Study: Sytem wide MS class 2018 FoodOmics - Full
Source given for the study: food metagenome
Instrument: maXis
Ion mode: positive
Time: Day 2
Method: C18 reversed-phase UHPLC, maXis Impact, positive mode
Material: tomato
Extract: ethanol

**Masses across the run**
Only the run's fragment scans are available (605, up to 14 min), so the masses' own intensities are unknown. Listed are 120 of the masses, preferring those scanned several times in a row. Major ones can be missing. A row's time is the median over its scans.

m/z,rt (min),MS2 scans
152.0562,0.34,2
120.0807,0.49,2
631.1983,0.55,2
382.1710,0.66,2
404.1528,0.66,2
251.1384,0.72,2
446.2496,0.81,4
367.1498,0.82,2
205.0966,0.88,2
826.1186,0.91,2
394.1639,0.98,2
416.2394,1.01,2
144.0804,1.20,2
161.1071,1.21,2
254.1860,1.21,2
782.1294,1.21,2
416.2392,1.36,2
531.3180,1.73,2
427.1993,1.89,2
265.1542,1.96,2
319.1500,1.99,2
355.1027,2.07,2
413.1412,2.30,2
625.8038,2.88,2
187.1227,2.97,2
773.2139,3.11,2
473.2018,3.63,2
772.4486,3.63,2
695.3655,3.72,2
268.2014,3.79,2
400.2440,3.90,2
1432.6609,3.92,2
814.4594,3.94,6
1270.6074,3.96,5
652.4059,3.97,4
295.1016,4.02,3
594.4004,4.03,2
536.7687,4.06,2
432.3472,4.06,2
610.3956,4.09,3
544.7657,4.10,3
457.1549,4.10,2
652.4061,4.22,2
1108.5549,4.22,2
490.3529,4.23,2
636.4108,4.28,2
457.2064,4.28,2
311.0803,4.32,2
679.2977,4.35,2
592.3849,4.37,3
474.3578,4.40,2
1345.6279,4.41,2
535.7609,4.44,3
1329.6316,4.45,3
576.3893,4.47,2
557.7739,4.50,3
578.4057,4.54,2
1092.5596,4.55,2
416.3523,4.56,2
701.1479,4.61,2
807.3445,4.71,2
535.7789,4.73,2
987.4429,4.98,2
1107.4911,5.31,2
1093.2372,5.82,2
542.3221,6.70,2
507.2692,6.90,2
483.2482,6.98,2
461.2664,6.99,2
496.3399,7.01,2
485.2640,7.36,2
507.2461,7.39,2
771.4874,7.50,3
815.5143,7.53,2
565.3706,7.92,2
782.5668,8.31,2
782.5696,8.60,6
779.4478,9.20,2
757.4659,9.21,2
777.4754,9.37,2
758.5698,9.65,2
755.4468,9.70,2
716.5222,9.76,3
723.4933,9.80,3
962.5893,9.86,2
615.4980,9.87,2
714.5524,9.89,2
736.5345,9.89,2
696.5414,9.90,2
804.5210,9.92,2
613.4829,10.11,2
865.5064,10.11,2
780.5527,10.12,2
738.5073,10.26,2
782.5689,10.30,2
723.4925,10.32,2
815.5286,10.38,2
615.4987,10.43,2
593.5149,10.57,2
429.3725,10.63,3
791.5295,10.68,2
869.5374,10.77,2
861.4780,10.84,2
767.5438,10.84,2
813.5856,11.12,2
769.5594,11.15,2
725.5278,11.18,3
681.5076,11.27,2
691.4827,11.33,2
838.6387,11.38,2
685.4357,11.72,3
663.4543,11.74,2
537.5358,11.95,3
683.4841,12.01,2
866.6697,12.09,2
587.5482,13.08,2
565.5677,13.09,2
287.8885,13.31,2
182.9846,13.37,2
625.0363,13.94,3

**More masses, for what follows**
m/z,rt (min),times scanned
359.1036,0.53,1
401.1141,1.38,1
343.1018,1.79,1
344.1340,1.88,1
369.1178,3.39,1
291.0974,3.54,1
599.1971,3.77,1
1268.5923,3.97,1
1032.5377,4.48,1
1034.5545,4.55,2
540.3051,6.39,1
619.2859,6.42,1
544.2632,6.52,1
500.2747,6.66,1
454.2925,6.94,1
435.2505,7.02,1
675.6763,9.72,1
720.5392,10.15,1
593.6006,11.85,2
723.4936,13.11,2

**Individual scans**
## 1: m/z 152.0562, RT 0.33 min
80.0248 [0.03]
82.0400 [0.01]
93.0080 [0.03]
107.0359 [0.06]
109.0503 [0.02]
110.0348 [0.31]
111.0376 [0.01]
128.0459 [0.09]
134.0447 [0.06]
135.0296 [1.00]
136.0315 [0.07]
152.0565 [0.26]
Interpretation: Level 2: guanine | C5H5N5O | [M+H]+ | Nc1nc(O)c2[nH]cnc2n1 Ambiguous: Isoguanine (Nc1nc(=O)[nH]c2nc[nH]c12) fits too. Class: Organoheterocyclic compounds / Imidazopyrimidines.
Peak assignments: 109.0503 = C4H5N4+; 110.0348 = C4H4N3O+; 135.0296 = C5H3N4O+; 152.0565 = C5H6N5O+ (precursor)

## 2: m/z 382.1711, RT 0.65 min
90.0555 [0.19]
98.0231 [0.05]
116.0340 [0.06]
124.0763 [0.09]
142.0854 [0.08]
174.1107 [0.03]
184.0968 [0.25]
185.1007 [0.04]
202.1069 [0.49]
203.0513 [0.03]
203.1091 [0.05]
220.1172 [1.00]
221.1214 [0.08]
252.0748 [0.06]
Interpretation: Tentatively CC(C)(COC1OC(CO)C(O)C(O)C1O)C(O)C(=O)NCCC(=O)O or a related isomer (C15H27NO10, [M+H]+). Estimated probability 0.57. Likely class: Fatty Acyls.
Peak assignments: 90.0555 = C3H8NO2+; 98.0231 = C4H4NO2+; 116.0340 = C4H6NO3+; 124.0763 = C7H10NO+; 142.0854 = C7H12NO2+; 184.0968 = C9H14NO3+; 202.1069 = C9H16NO4+; 220.1172 = C9H18NO5+
Structure candidates for C15H27NO10 [M+H]+, most likely first: 0.24 CC(C)(COC1OC(CO)C(O)C(O)C1O)C(O)C(=O)NCCC(=O)O; 0.76 something else

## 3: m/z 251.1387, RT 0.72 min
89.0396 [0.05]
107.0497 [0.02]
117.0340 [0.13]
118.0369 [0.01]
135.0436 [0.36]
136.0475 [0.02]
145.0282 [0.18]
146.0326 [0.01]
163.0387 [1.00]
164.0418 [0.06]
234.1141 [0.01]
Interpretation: [M+H]+ of C13H18N2O3, probably Caffeoyl putrescin, NCCCCNC(=O)C=Cc1ccc(O)c(O)c1. Estimated probability 0.88. Likely class: Cinnamic acids and derivatives.
Peak assignments: 117.0340 = C8H5O+; 135.0436 = C8H7O2+; 163.0387 = C9H7O3+ caffeoyl acylium
Structure candidates for C13H18N2O3 [M+H]+, most likely first: 0.88 Caffeoyl putrescin, NCCCCNC(=O)C=Cc1ccc(O)c(O)c1; 0.12 something else

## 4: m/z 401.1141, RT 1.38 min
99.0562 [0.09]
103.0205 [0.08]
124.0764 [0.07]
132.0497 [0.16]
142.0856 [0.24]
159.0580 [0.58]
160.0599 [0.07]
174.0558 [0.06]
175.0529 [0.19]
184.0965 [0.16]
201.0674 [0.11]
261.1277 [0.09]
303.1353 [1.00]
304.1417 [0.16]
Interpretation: [M+H]+ of C13H25N2O8PS; best candidate, uncertain: S-acetylphosphopantotheine, CC(=O)SCCNC(=O)CCNC(=O)C(O)C(C)(C)COP(=O)(O)O. Estimated probability 0.69. Likely class: Carboxylic acids and derivatives.
Peak assignments: 103.0205 = C4H7OS+; 142.0856 = C7H12NO2+; 159.0580 = C6H11N2OS+; 175.0529 = C6H11N2O2S+; 184.0965 = C9H14NO3+; 201.0674 = C9H14O3P+; 261.1277 = C11H21N2O3S+; 303.1353 = C13H23N2O4S+
Structure candidates for C13H25N2O8PS [M+H]+, most likely first: 0.69 S-acetylphosphopantotheine, CC(=O)SCCNC(=O)CCNC(=O)C(O)C(C)(C)COP(=O)(O)O; 0.31 something else

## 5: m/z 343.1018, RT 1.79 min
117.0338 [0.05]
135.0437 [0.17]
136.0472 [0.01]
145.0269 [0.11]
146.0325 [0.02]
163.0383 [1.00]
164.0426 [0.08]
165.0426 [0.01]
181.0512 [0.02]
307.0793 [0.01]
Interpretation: Likely Caffeic acid hexoside, O=C(C=Cc1ccc(O)c(O)c1)OC1OC(CO)C(O)C(O)C1O or a close isomer (C15H18O9, [M+H]+). Estimated probability 0.80. Likely class: Cinnamic acids and derivatives.
Peak assignments: 117.0338 = C8H5O+; 135.0437 = C8H7O2+; 163.0383 = C9H7O3+
Structure candidates for C15H18O9 [M+H]+, most likely first: 0.39 Caffeic acid hexoside, O=C(C=Cc1ccc(O)c(O)c1)OC1OC(CO)C(O)C(O)C1O; 0.04 Caffeic acid 3-glucoside, O=C(O)C=Cc1ccc(O)c(OC2OC(CO)C(O)C(O)C2O)c1; 0.57 something else

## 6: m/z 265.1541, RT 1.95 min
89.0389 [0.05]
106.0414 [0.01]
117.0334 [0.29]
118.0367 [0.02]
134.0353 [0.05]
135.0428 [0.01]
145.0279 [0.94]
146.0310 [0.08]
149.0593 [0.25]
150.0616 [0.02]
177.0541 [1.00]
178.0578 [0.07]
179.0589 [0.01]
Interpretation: Putatively Feruloylputrescine (C14H20N2O3, [M+H]+): COc1cc(C=CC(=O)NCCCCN)ccc1O. Class: Phenylpropanoids and polyketides / Cinnamic acids and derivatives.
Peak assignments: 89.0389 = C7H5+; 117.0334 = C8H5O+; 135.0428 = C8H7O2+; 145.0279 = C9H5O2+; 149.0593 = C9H9O2+; 177.0541 = C10H9O3+ feruloyl acylium

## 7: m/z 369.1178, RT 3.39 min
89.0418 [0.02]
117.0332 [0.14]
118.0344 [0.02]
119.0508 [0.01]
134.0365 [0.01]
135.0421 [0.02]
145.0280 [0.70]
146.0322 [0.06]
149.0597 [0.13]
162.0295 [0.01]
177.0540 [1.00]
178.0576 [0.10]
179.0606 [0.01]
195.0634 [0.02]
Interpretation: [M+H]+ of C17H20O9: 3-O-Feruloylquinic acid, COc1cc(C=CC(=O)OC2CC(O)(C(=O)O)CC(O)C2O)ccc1O, or an isomer much like it. Estimated probability 0.95. Likely class: Organooxygen compounds.
Peak assignments: 117.0332 = C8H5O+; 145.0280 = C9H5O2+; 149.0597 = C9H9O2+; 177.0540 = C10H9O3+
Structure candidates for C17H20O9 [M+H]+, most likely first: 0.34 3-O-Feruloylquinic acid, COc1cc(C=CC(=O)OC2CC(O)(C(=O)O)CC(O)C2O)ccc1O; 0.08 COc1ccc(C=CC(=O)OC2CC(O)(C(=O)O)CC(O)C2O)cc1O; 0.04 4-Feruloylquinic acid, COc1cc(C=CC(=O)OC2C(O)CC(O)(C(=O)O)CC2O)ccc1O; 0.54 something else

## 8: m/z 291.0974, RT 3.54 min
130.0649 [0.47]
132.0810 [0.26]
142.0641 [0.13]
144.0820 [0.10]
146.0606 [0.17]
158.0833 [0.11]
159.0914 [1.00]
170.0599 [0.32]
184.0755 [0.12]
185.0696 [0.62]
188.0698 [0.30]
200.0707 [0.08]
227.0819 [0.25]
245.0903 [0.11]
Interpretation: [M+H]+ of C14H14N2O5; best candidate, uncertain: Malonyltryptophan, O=C(O)CC(=O)NC(Cc1c[nH]c2ccccc12)C(=O)O. Estimated probability 0.67. Likely class: Carboxylic acids and derivatives.
Peak assignments: 130.0649 = C9H8N+; 132.0810 = C9H10N+; 142.0641 = C10H8N+; 146.0606 = C9H8NO+; 158.0833 = C10H10N2+•; 159.0914 = C10H11N2+; 170.0599 = C11H8NO+; 184.0755 = C12H10NO+; 185.0696 = C11H9N2O+; 188.0698 = C11H10NO2+; 200.0707 = C12H10NO2+; 227.0819 = C13H11N2O2+; 245.0903 = C13H13N2O3+
Structure candidates for C14H14N2O5 [M+H]+, most likely first: 0.67 Malonyltryptophan, O=C(O)CC(=O)NC(Cc1c[nH]c2ccccc12)C(=O)O; 0.33 something else

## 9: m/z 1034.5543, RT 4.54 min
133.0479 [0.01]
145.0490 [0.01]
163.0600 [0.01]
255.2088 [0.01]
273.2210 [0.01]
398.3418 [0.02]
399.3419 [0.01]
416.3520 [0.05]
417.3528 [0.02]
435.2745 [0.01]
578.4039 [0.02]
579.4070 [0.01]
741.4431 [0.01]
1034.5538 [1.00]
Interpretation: Tentative: Tomatine (C50H83NO21, [M+H]+), CC1CCC2(NC1)OC1CC3C4CCC5CC(OC6OC(CO)C(OC7OC(CO)C(O)C(OC8OCC(O)C(O)C8O)C7OC7OC(CO)C(O)C(O)C7O)C(O)C6O)CCC5(C)C4CCC3(C)C1C2C, or a close isomer. Compound class: Steroids and steroid derivatives.
Peak assignments: 145.0490 = C6H9O4+; 163.0600 = C6H11O5+; 255.2088 = C19H27+; 273.2210 = C19H29O+; 398.3418 = C27H44NO+; 416.3520 = C27H46NO2+; 435.2745 = C25H39O6+; 578.4039 = C33H56NO7+; 1034.5538 = C50H84NO21+ (precursor)

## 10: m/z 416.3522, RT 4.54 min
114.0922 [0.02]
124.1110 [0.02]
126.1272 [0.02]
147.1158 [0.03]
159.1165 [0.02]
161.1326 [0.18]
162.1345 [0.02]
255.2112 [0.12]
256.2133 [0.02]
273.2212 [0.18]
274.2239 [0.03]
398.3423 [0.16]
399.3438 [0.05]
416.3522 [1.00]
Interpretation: Formula C27H45NO2, ion [M+H]+. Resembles Tomatidine (CC1CCC2(NC1)OC1CC3C4CCC5CC(O)CCC5(C)C4CCC3(C)C1C2C) but not peak for peak; possibly an isomer. Class: Lipids and lipid-like molecules > Steroids and steroid derivatives.
Peak assignments: 124.1110 = C8H14N+; 126.1272 = C8H16N+; 147.1158 = C11H15+; 159.1165 = C12H15+; 161.1326 = C12H17+; 255.2112 = C19H27+; 273.2212 = C19H29O+; 398.3423 = C27H44NO+; 416.3522 = C27H46NO2+ (precursor)

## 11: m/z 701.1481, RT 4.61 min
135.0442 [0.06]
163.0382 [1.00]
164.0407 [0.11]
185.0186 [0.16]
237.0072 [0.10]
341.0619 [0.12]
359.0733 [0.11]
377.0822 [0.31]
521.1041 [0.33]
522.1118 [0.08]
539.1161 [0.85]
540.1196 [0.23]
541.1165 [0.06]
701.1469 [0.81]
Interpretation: [M+Na]+ of C34H30O15; best candidate, uncertain: 3,4,5-tricaffeoylquinic acid, O=C(C=Cc1ccc(O)c(O)c1)OC1CC(O)(C(=O)O)CC(OC(=O)C=Cc2ccc(O)c(O)c2)C1OC(=O)C=Cc1ccc(O)c(O)c1. Estimated probability 0.52. Likely class: Organooxygen compounds.
Peak assignments: 135.0442 = C8H7O2+; 163.0382 = C9H7O3+; 341.0619 = C16H14NaO7+; 701.1469 = C34H30NaO15+ (precursor)
Structure candidates for C34H30O15 [M+Na]+, most likely first: 0.52 3,4,5-tricaffeoylquinic acid, O=C(C=Cc1ccc(O)c(O)c1)OC1CC(O)(C(=O)O)CC(OC(=O)C=Cc2ccc(O)c(O)c2)C1OC(=O)C=Cc1ccc(O)c(O)c1; 0.11 1,3,5-Tricaffeoylquinic acid, O=C(C=Cc1ccc(O)c(O)c1)OC1CC(OC(=O)C=Cc2ccc(O)c(O)c2)(C(=O)O)CC(OC(=O)C=Cc2ccc(O)c(O)c2)C1O; 0.05 O=C(C=Cc1ccc(O)c(O)c1)OC1CC(OC(=O)C=Cc2ccc(O)c(O)c2)(C(=O)O)CC(O)C1OC(=O)C=Cc1ccc(O)c(O)c1; 0.05 O=C(C=Cc1ccc(O)c(O)c1)OC1CCC(O)(C(=O)O)C(OC(=O)C=Cc2ccc(O)c(O)c2)C1OC(=O)C=Cc1ccc(O)c(O)c1; 0.27 something else

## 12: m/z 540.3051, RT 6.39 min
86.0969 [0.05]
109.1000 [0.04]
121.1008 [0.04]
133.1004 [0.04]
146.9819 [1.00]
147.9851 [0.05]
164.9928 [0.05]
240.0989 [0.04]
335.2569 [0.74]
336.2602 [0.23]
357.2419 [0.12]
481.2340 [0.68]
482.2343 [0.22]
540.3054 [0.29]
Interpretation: A weak lead: LPC 18:3, C26H48NO7P, [M+Na]+. Estimated probability 0.59.
Peak assignments: 86.0969 = C5H12N+; 121.1008 = C9H13+; 146.9819 = C2H5NaO4P+; 164.9928 = C2H7NaO5P+; 357.2419 = C23H33O3+; 481.2340 = C23H39NaO7P+; 540.3054 = C26H48NNaO7P+ (precursor)

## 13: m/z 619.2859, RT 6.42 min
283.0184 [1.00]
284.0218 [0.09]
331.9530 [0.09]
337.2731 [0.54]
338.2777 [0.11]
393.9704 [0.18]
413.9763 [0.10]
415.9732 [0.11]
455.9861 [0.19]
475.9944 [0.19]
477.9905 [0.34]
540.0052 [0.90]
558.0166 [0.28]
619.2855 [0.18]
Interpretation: Probably LPI 18:2, C27H49O12P, as [M+Na]+. Much of the strong signal is not assigned to this ion.

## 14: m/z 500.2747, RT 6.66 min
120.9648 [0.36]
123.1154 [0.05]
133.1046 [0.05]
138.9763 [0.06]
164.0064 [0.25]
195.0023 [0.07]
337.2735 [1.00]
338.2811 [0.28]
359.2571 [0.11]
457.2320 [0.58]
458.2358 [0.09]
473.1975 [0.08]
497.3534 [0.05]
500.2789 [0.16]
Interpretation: [M+Na]+ of LPE 18:2, C23H44NO7P. Estimated probability 0.92.
Peak assignments: 195.0023 = C3H9NaO6P+; 337.2735 = C21H37O3+; 457.2320 = C21H39NaO7P+; 500.2789 = C23H44NNaO7P+ (precursor)

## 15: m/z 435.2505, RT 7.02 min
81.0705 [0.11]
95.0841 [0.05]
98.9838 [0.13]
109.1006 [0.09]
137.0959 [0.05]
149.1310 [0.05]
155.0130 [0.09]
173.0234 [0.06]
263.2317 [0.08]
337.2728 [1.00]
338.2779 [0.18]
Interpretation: A weak lead: LPA 18:2, C21H39O7P, [M+H]+. Estimated probability 0.56.
Peak assignments: 81.0705 = C6H9+; 98.9838 = H4O4P+; 109.1006 = C8H13+; 137.0959 = C9H13O+; 337.2728 = C21H37O3+

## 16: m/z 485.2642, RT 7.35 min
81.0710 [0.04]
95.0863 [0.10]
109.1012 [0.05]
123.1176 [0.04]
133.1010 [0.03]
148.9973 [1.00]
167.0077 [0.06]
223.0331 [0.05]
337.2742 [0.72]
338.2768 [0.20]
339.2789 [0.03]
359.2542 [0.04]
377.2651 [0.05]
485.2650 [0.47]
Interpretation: Tentatively CCCCCC=CCC=CCCCCCCCC(=O)OCC(O)COP(=O)(O)OCC or a related isomer (C23H43O7P, [M+Na]+). Estimated probability 0.52. Likely class: Glycerophospholipids.
Peak assignments: 109.1012 = C8H13+; 148.9973 = C2H7NaO4P+; 167.0077 = C2H9NaO5P+; 223.0331 = C5H13NaO6P+; 337.2742 = C21H37O3+; 359.2542 = C21H36NaO3+; 377.2651 = C21H38NaO4+; 485.2650 = C23H43NaO7P+ (precursor)
Structure candidates for C23H43O7P [M+Na]+, most likely first: 0.35 CCCCCC=CCC=CCCCCCCCC(=O)OCC(O)COP(=O)(O)OCC; 0.07 CCCCCC=CCC=CCCCCCCCC(=O)OCC(O)COP(=O)(OC)OC (in silico); 0.58 something else

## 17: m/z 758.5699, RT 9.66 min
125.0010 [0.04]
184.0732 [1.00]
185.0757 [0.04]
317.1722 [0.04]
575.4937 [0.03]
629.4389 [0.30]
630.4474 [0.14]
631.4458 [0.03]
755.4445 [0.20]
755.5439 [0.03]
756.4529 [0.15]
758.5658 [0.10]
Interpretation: [M+H]+ of PC 34:2, C42H80NO8P (rule-based lipid annotation).
Peak assignments: 184.0732 = C5H15NO4P+; 629.4389 = C34H64NO7P+•; 630.4474 = C34H65NO7P+; 758.5658 = C42H81NO8P+ (precursor)

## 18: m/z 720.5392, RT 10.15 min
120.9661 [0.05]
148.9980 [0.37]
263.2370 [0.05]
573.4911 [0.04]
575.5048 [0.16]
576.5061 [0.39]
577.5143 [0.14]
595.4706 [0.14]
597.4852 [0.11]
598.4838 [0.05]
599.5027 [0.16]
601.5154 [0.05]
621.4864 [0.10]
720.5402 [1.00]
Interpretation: [M+Na]+ of HexCer 34:2;O2, C40H75NO8. Another ion of the same compound would help confirm this. Estimated probability 0.93.
Peak assignments: 263.2370 = C18H31O+; 575.5048 = C37H67O4+; 598.4838 = C38H64NO4+; 720.5402 = C40H75NNaO8+ (precursor)

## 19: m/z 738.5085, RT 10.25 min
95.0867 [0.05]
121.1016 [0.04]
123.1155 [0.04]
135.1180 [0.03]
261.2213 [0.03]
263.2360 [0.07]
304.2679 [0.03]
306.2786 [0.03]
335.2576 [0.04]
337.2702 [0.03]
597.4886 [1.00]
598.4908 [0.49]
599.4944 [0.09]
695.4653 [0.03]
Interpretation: Lipid: PE 36:5 (C41H72NO8P, [M+H]+). Sum composition; the individual chains are not resolved.
Peak assignments: 121.1016 = C9H13+; 263.2360 = C18H31O+; 335.2576 = C21H35O3+; 597.4886 = C39H65O4+

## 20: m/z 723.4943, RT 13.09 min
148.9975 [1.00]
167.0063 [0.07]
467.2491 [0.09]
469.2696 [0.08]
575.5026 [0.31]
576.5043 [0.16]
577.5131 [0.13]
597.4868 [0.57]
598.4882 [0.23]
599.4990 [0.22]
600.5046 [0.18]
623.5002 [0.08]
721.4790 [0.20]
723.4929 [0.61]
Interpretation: Tentatively CCCCCC=CCC=CCCCCCCCC(=O)OCC(COP(=O)(O)OCC)OC(=O)CCCCCCCCCCCCCCC or a related isomer (C39H73O8P, [M+Na]+). Estimated probability 0.52. Likely class: Glycerophospholipids.
Peak assignments: 148.9975 = C2H7NaO4P+; 577.5131 = C35H70NaO4+; 599.4990 = C37H68NaO4+; 723.4929 = C39H73NaO8P+ (precursor)

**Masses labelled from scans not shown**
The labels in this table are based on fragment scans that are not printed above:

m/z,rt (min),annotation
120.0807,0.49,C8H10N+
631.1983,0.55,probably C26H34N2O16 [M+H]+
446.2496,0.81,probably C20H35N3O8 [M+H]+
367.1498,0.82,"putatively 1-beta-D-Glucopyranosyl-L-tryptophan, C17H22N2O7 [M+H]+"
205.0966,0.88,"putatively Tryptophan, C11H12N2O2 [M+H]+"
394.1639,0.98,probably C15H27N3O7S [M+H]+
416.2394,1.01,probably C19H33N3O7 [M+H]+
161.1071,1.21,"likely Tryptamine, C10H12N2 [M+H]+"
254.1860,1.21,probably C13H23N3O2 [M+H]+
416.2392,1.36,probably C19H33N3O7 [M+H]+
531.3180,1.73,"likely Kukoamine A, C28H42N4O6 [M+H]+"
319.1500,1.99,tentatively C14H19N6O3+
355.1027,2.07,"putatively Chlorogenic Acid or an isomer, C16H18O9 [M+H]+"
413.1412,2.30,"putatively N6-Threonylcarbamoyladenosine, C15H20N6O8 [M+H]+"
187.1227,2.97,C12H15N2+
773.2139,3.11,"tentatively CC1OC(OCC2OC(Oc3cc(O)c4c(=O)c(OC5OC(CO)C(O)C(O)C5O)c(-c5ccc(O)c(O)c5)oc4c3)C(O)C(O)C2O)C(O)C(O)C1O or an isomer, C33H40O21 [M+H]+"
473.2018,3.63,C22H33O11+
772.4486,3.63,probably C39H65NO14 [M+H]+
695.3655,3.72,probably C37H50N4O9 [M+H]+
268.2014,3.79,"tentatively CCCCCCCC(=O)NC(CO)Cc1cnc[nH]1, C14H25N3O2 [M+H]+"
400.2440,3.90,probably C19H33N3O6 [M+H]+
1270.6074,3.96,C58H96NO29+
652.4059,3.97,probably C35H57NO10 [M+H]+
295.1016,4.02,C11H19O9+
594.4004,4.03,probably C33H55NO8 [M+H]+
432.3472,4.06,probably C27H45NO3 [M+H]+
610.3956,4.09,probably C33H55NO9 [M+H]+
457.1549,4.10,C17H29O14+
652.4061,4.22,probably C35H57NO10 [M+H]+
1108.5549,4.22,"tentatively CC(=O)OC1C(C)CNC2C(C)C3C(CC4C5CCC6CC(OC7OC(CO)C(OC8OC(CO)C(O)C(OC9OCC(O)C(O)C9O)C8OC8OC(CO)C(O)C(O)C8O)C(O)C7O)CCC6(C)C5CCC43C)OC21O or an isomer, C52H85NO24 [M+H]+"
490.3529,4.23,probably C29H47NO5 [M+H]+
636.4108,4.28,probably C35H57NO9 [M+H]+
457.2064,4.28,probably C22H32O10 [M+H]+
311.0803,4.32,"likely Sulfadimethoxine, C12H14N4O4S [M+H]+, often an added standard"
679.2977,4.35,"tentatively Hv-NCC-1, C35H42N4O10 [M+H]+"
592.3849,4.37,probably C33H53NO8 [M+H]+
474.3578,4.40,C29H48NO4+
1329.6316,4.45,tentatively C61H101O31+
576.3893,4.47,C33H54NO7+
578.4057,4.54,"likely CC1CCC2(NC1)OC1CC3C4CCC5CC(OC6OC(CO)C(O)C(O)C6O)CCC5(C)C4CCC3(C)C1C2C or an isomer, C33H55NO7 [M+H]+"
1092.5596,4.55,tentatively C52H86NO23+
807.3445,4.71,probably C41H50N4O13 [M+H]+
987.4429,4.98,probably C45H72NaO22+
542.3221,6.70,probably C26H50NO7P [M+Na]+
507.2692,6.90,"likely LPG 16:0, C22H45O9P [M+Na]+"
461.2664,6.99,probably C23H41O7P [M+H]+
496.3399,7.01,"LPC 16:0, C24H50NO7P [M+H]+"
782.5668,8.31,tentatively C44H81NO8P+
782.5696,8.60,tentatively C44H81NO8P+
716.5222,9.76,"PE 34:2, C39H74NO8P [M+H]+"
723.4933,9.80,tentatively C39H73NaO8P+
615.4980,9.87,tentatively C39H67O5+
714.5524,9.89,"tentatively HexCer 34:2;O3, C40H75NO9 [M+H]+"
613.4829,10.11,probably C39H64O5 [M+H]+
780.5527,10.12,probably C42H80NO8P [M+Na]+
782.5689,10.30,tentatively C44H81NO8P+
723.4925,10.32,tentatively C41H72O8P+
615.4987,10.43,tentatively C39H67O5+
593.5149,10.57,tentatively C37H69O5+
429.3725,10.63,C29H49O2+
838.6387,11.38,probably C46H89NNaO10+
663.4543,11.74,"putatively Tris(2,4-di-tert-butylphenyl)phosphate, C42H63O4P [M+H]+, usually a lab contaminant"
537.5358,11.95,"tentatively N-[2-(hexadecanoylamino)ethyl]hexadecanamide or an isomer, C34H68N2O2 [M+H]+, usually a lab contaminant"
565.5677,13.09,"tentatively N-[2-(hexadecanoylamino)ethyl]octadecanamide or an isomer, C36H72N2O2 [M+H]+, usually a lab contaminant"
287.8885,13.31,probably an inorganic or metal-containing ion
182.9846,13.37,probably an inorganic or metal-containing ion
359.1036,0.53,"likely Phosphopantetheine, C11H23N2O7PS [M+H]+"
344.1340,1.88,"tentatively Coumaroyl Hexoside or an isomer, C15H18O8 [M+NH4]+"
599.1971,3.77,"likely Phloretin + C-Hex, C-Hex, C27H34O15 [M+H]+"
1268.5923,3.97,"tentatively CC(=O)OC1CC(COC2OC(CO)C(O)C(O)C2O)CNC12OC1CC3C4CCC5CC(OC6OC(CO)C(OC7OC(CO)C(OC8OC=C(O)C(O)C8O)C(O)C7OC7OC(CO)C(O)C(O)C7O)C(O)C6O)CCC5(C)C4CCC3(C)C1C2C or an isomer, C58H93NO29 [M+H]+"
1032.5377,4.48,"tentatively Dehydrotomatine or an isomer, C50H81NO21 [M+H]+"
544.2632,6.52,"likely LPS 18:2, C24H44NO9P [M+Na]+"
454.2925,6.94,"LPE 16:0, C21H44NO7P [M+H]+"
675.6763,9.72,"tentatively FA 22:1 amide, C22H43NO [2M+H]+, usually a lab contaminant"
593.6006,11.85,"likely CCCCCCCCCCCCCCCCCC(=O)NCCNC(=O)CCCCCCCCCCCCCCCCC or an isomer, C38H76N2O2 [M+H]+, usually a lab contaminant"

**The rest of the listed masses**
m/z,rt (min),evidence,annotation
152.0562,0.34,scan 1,"putatively guanine or an isomer, C5H5N5O [M+H]+"
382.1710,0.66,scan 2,"tentatively CC(C)(COC1OC(CO)C(O)C(O)C1O)C(O)C(=O)NCCC(=O)O or an isomer, C15H27NO10 [M+H]+"
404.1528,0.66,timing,probably [M+Na]+ of the molecule that gives 382.1710 (C15H27NO10)
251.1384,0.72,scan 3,"likely Caffeoyl putrescin, C13H18N2O3 [M+H]+"
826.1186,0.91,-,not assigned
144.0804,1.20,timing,probably [M+H-NH3]+ of the molecule that gives 161.1071 (likely Tryptamine)
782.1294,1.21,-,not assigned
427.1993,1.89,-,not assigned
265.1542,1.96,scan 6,"putatively Feruloylputrescine, C14H20N2O3 [M+H]+"
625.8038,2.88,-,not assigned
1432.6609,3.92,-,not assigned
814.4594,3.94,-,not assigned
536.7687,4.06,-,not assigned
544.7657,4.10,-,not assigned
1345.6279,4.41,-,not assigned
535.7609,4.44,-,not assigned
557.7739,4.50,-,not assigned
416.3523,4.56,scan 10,"tentatively Tomatidine or an isomer, C27H45NO2 [M+H]+"
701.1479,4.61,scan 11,"tentatively 3,4,5-tricaffeoylquinic acid, C34H30O15 [M+Na]+"
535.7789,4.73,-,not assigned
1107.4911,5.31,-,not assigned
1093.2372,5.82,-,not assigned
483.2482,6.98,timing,probably [M+Na]+ of the molecule that gives 461.2664 (C23H41O7P)
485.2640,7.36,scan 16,"tentatively CCCCCC=CCC=CCCCCCCCC(=O)OCC(O)COP(=O)(O)OCC or an isomer, C23H43O7P [M+Na]+"
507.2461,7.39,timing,probably [M+2Na-H]+ of the molecule that gives 485.2640 (tentatively CCCCCC=CCC=CCCCCCCCC(=O)OCC(O)COP(=O)(O)OCC or an isomer)
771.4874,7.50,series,"probably a PEG-type polymer or detergent, in a series 44.026 Da apart in neutral mass"
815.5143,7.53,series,"probably a PEG-type polymer or detergent, in a series 44.026 Da apart in neutral mass"
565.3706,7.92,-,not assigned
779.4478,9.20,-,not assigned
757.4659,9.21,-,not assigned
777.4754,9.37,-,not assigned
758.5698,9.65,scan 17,"PC 34:2, C42H80NO8P [M+H]+"
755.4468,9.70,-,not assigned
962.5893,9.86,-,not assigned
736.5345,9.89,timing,probably [M+Na]+ of the molecule that gives 714.5524 (tentatively HexCer 34:2;O3)
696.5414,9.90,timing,probably [M+H-H2O]+ of the molecule that gives 714.5524 (tentatively HexCer 34:2;O3)
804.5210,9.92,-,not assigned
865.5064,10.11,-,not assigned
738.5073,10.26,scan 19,"PE 36:5, C41H72NO8P [M+H]+"
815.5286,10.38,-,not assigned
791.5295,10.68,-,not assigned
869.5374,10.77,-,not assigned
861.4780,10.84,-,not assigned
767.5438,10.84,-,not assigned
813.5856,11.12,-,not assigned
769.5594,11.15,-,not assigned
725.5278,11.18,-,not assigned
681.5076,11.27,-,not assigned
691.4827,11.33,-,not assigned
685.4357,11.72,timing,"probably [M+Na]+ of the molecule that gives 663.4543 (putatively Tris(2,4-di-tert-butylphenyl)phosphate), usually a lab contaminant"
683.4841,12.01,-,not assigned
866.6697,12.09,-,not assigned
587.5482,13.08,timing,"probably [M+Na]+ of the molecule that gives 565.5677 (tentatively N-[2-(hexadecanoylamino)ethyl]octadecanamide or an isomer), usually a lab contaminant"
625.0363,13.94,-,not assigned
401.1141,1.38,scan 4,"tentatively S-acetylphosphopantotheine, C13H25N2O8PS [M+H]+"
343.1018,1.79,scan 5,"likely Caffeic acid hexoside or an isomer, C15H18O9 [M+H]+"
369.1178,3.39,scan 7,"3-O-Feruloylquinic acid or an isomer, C17H20O9 [M+H]+"
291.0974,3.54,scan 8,"tentatively Malonyltryptophan, C14H14N2O5 [M+H]+"
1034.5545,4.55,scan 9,"tentatively Tomatine or an isomer, C50H83NO21 [M+H]+"
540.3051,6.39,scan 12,"tentatively LPC 18:3, C26H48NO7P [M+Na]+"
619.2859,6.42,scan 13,"likely LPI 18:2, C27H49O12P [M+Na]+ (the spectrum may be mixed)"
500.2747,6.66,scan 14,"LPE 18:2, C23H44NO7P [M+Na]+"
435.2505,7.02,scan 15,"tentatively LPA 18:2, C21H39O7P [M+H]+"
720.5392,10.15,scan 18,"likely HexCer 34:2;O2, C40H75NO8 [M+Na]+"
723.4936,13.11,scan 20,"tentatively CCCCCC=CCC=CCCCCCCCC(=O)OCC(COP(=O)(O)OCC)OC(=O)CCCCCCCCCCCCCCC or an isomer, C39H73O8P [M+Na]+"

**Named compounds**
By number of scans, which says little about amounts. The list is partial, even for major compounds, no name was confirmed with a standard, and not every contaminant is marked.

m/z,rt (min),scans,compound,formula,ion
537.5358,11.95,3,"tentatively N-[2-(hexadecanoylamino)ethyl]hexadecanamide or an isomer, usually a lab contaminant",C34H68N2O2,[M+H]+
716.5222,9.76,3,PE 34:2,C39H74NO8P,[M+H]+
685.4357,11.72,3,"putatively Tris(2,4-di-tert-butylphenyl)phosphate, usually a lab contaminant",C42H63O4P,probably [M+Na]+
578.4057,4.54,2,likely CC1CCC2(NC1)OC1CC3C4CCC5CC(OC6OC(CO)C(O)C(O)C6O)CCC5(C)C4CCC3(C)C1C2C or an isomer,C33H55NO7,[M+H]+
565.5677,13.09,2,"tentatively N-[2-(hexadecanoylamino)ethyl]octadecanamide or an isomer, usually a lab contaminant",C36H72N2O2,[M+H]+
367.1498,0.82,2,putatively 1-beta-D-Glucopyranosyl-L-tryptophan,C17H22N2O7,[M+H]+
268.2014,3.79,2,tentatively CCCCCCCC(=O)NC(CO)Cc1cnc[nH]1,C14H25N3O2,[M+H]+
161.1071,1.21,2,likely Tryptamine,C10H12N2,[M+H]+
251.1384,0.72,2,likely Caffeoyl putrescin,C13H18N2O3,[M+H]+
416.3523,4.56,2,tentatively Tomatidine or an isomer,C27H45NO2,[M+H]+
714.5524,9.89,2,tentatively HexCer 34:2;O3,C40H75NO9,[M+H]+
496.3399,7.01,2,LPC 16:0,C24H50NO7P,[M+H]+
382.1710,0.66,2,tentatively CC(C)(COC1OC(CO)C(O)C(O)C1O)C(O)C(=O)NCCC(=O)O or an isomer,C15H27NO10,[M+H]+
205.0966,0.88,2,putatively Tryptophan,C11H12N2O2,[M+H]+
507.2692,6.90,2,likely LPG 16:0,C22H45O9P,[M+Na]+
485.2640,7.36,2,tentatively CCCCCC=CCC=CCCCCCCCC(=O)OCC(O)COP(=O)(O)OCC or an isomer,C23H43O7P,[M+Na]+
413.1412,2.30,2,putatively N6-Threonylcarbamoyladenosine,C15H20N6O8,[M+H]+
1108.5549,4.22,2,tentatively CC(=O)OC1C(C)CNC2C(C)C3C(CC4C5CCC6CC(OC7OC(CO)C(OC8OC(CO)C(O)C(OC9OCC(O)C(O)C9O)C8OC8OC(CO)C(O)C(O)C8O)C(O)C7O)CCC6(C)C5CCC43C)OC21O or an isomer,C52H85NO24,[M+H]+
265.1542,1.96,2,putatively Feruloylputrescine,C14H20N2O3,[M+H]+
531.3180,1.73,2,likely Kukoamine A,C28H42N4O6,[M+H]+
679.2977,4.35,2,tentatively Hv-NCC-1,C35H42N4O10,[M+H]+
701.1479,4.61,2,"tentatively 3,4,5-tricaffeoylquinic acid",C34H30O15,[M+Na]+
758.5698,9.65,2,PC 34:2,C42H80NO8P,[M+H]+
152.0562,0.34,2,putatively guanine or an isomer,C5H5N5O,[M+H]+
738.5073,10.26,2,PE 36:5,C41H72NO8P,[M+H]+
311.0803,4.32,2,"likely Sulfadimethoxine, often an added standard",C12H14N4O4S,[M+H]+
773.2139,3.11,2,tentatively CC1OC(OCC2OC(Oc3cc(O)c4c(=O)c(OC5OC(CO)C(O)C(O)C5O)c(-c5ccc(O)c(O)c5)oc4c3)C(O)C(O)C2O)C(O)C(O)C1O or an isomer,C33H40O21,[M+H]+
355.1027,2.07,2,putatively Chlorogenic Acid or an isomer,C16H18O9,[M+H]+
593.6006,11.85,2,"likely CCCCCCCCCCCCCCCCCC(=O)NCCNC(=O)CCCCCCCCCCCCCCCCC or an isomer, usually a lab contaminant",C38H76N2O2,[M+H]+
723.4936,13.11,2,tentatively CCCCCC=CCC=CCCCCCCCC(=O)OCC(COP(=O)(O)OCC)OC(=O)CCCCCCCCCCCCCCC or an isomer,C39H73O8P,[M+Na]+
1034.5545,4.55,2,tentatively Tomatine or an isomer,C50H83NO21,[M+H]+
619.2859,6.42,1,likely LPI 18:2 (the spectrum may be mixed),C27H49O12P,[M+Na]+
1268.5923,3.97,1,tentatively CC(=O)OC1CC(COC2OC(CO)C(O)C(O)C2O)CNC12OC1CC3C4CCC5CC(OC6OC(CO)C(OC7OC(CO)C(OC8OC=C(O)C(O)C8O)C(O)C7OC7OC(CO)C(O)C(O)C7O)C(O)C6O)CCC5(C)C4CCC3(C)C1C2C or an isomer,C58H93NO29,[M+H]+
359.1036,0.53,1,likely Phosphopantetheine,C11H23N2O7PS,[M+H]+
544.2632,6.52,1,likely LPS 18:2,C24H44NO9P,[M+Na]+
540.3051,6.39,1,tentatively LPC 18:3,C26H48NO7P,[M+Na]+
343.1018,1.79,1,likely Caffeic acid hexoside or an isomer,C15H18O9,[M+H]+
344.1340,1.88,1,tentatively Coumaroyl Hexoside or an isomer,C15H18O8,[M+NH4]+
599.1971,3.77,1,"likely Phloretin + C-Hex, C-Hex",C27H34O15,[M+H]+
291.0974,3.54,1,tentatively Malonyltryptophan,C14H14N2O5,[M+H]+
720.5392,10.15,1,likely HexCer 34:2;O2,C40H75NO8,[M+Na]+
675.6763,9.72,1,"tentatively FA 22:1 amide, usually a lab contaminant",C22H43NO,[2M+H]+
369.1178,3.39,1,3-O-Feruloylquinic acid or an isomer,C17H20O9,[M+H]+
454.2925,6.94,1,LPE 16:0,C21H44NO7P,[M+H]+
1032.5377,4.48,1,tentatively Dehydrotomatine or an isomer,C50H81NO21,[M+H]+
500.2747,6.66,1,LPE 18:2,C23H44NO7P,[M+Na]+
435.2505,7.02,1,tentatively LPA 18:2,C21H39O7P,[M+H]+
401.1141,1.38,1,tentatively S-acetylphosphopantotheine,C13H25N2O8PS,[M+H]+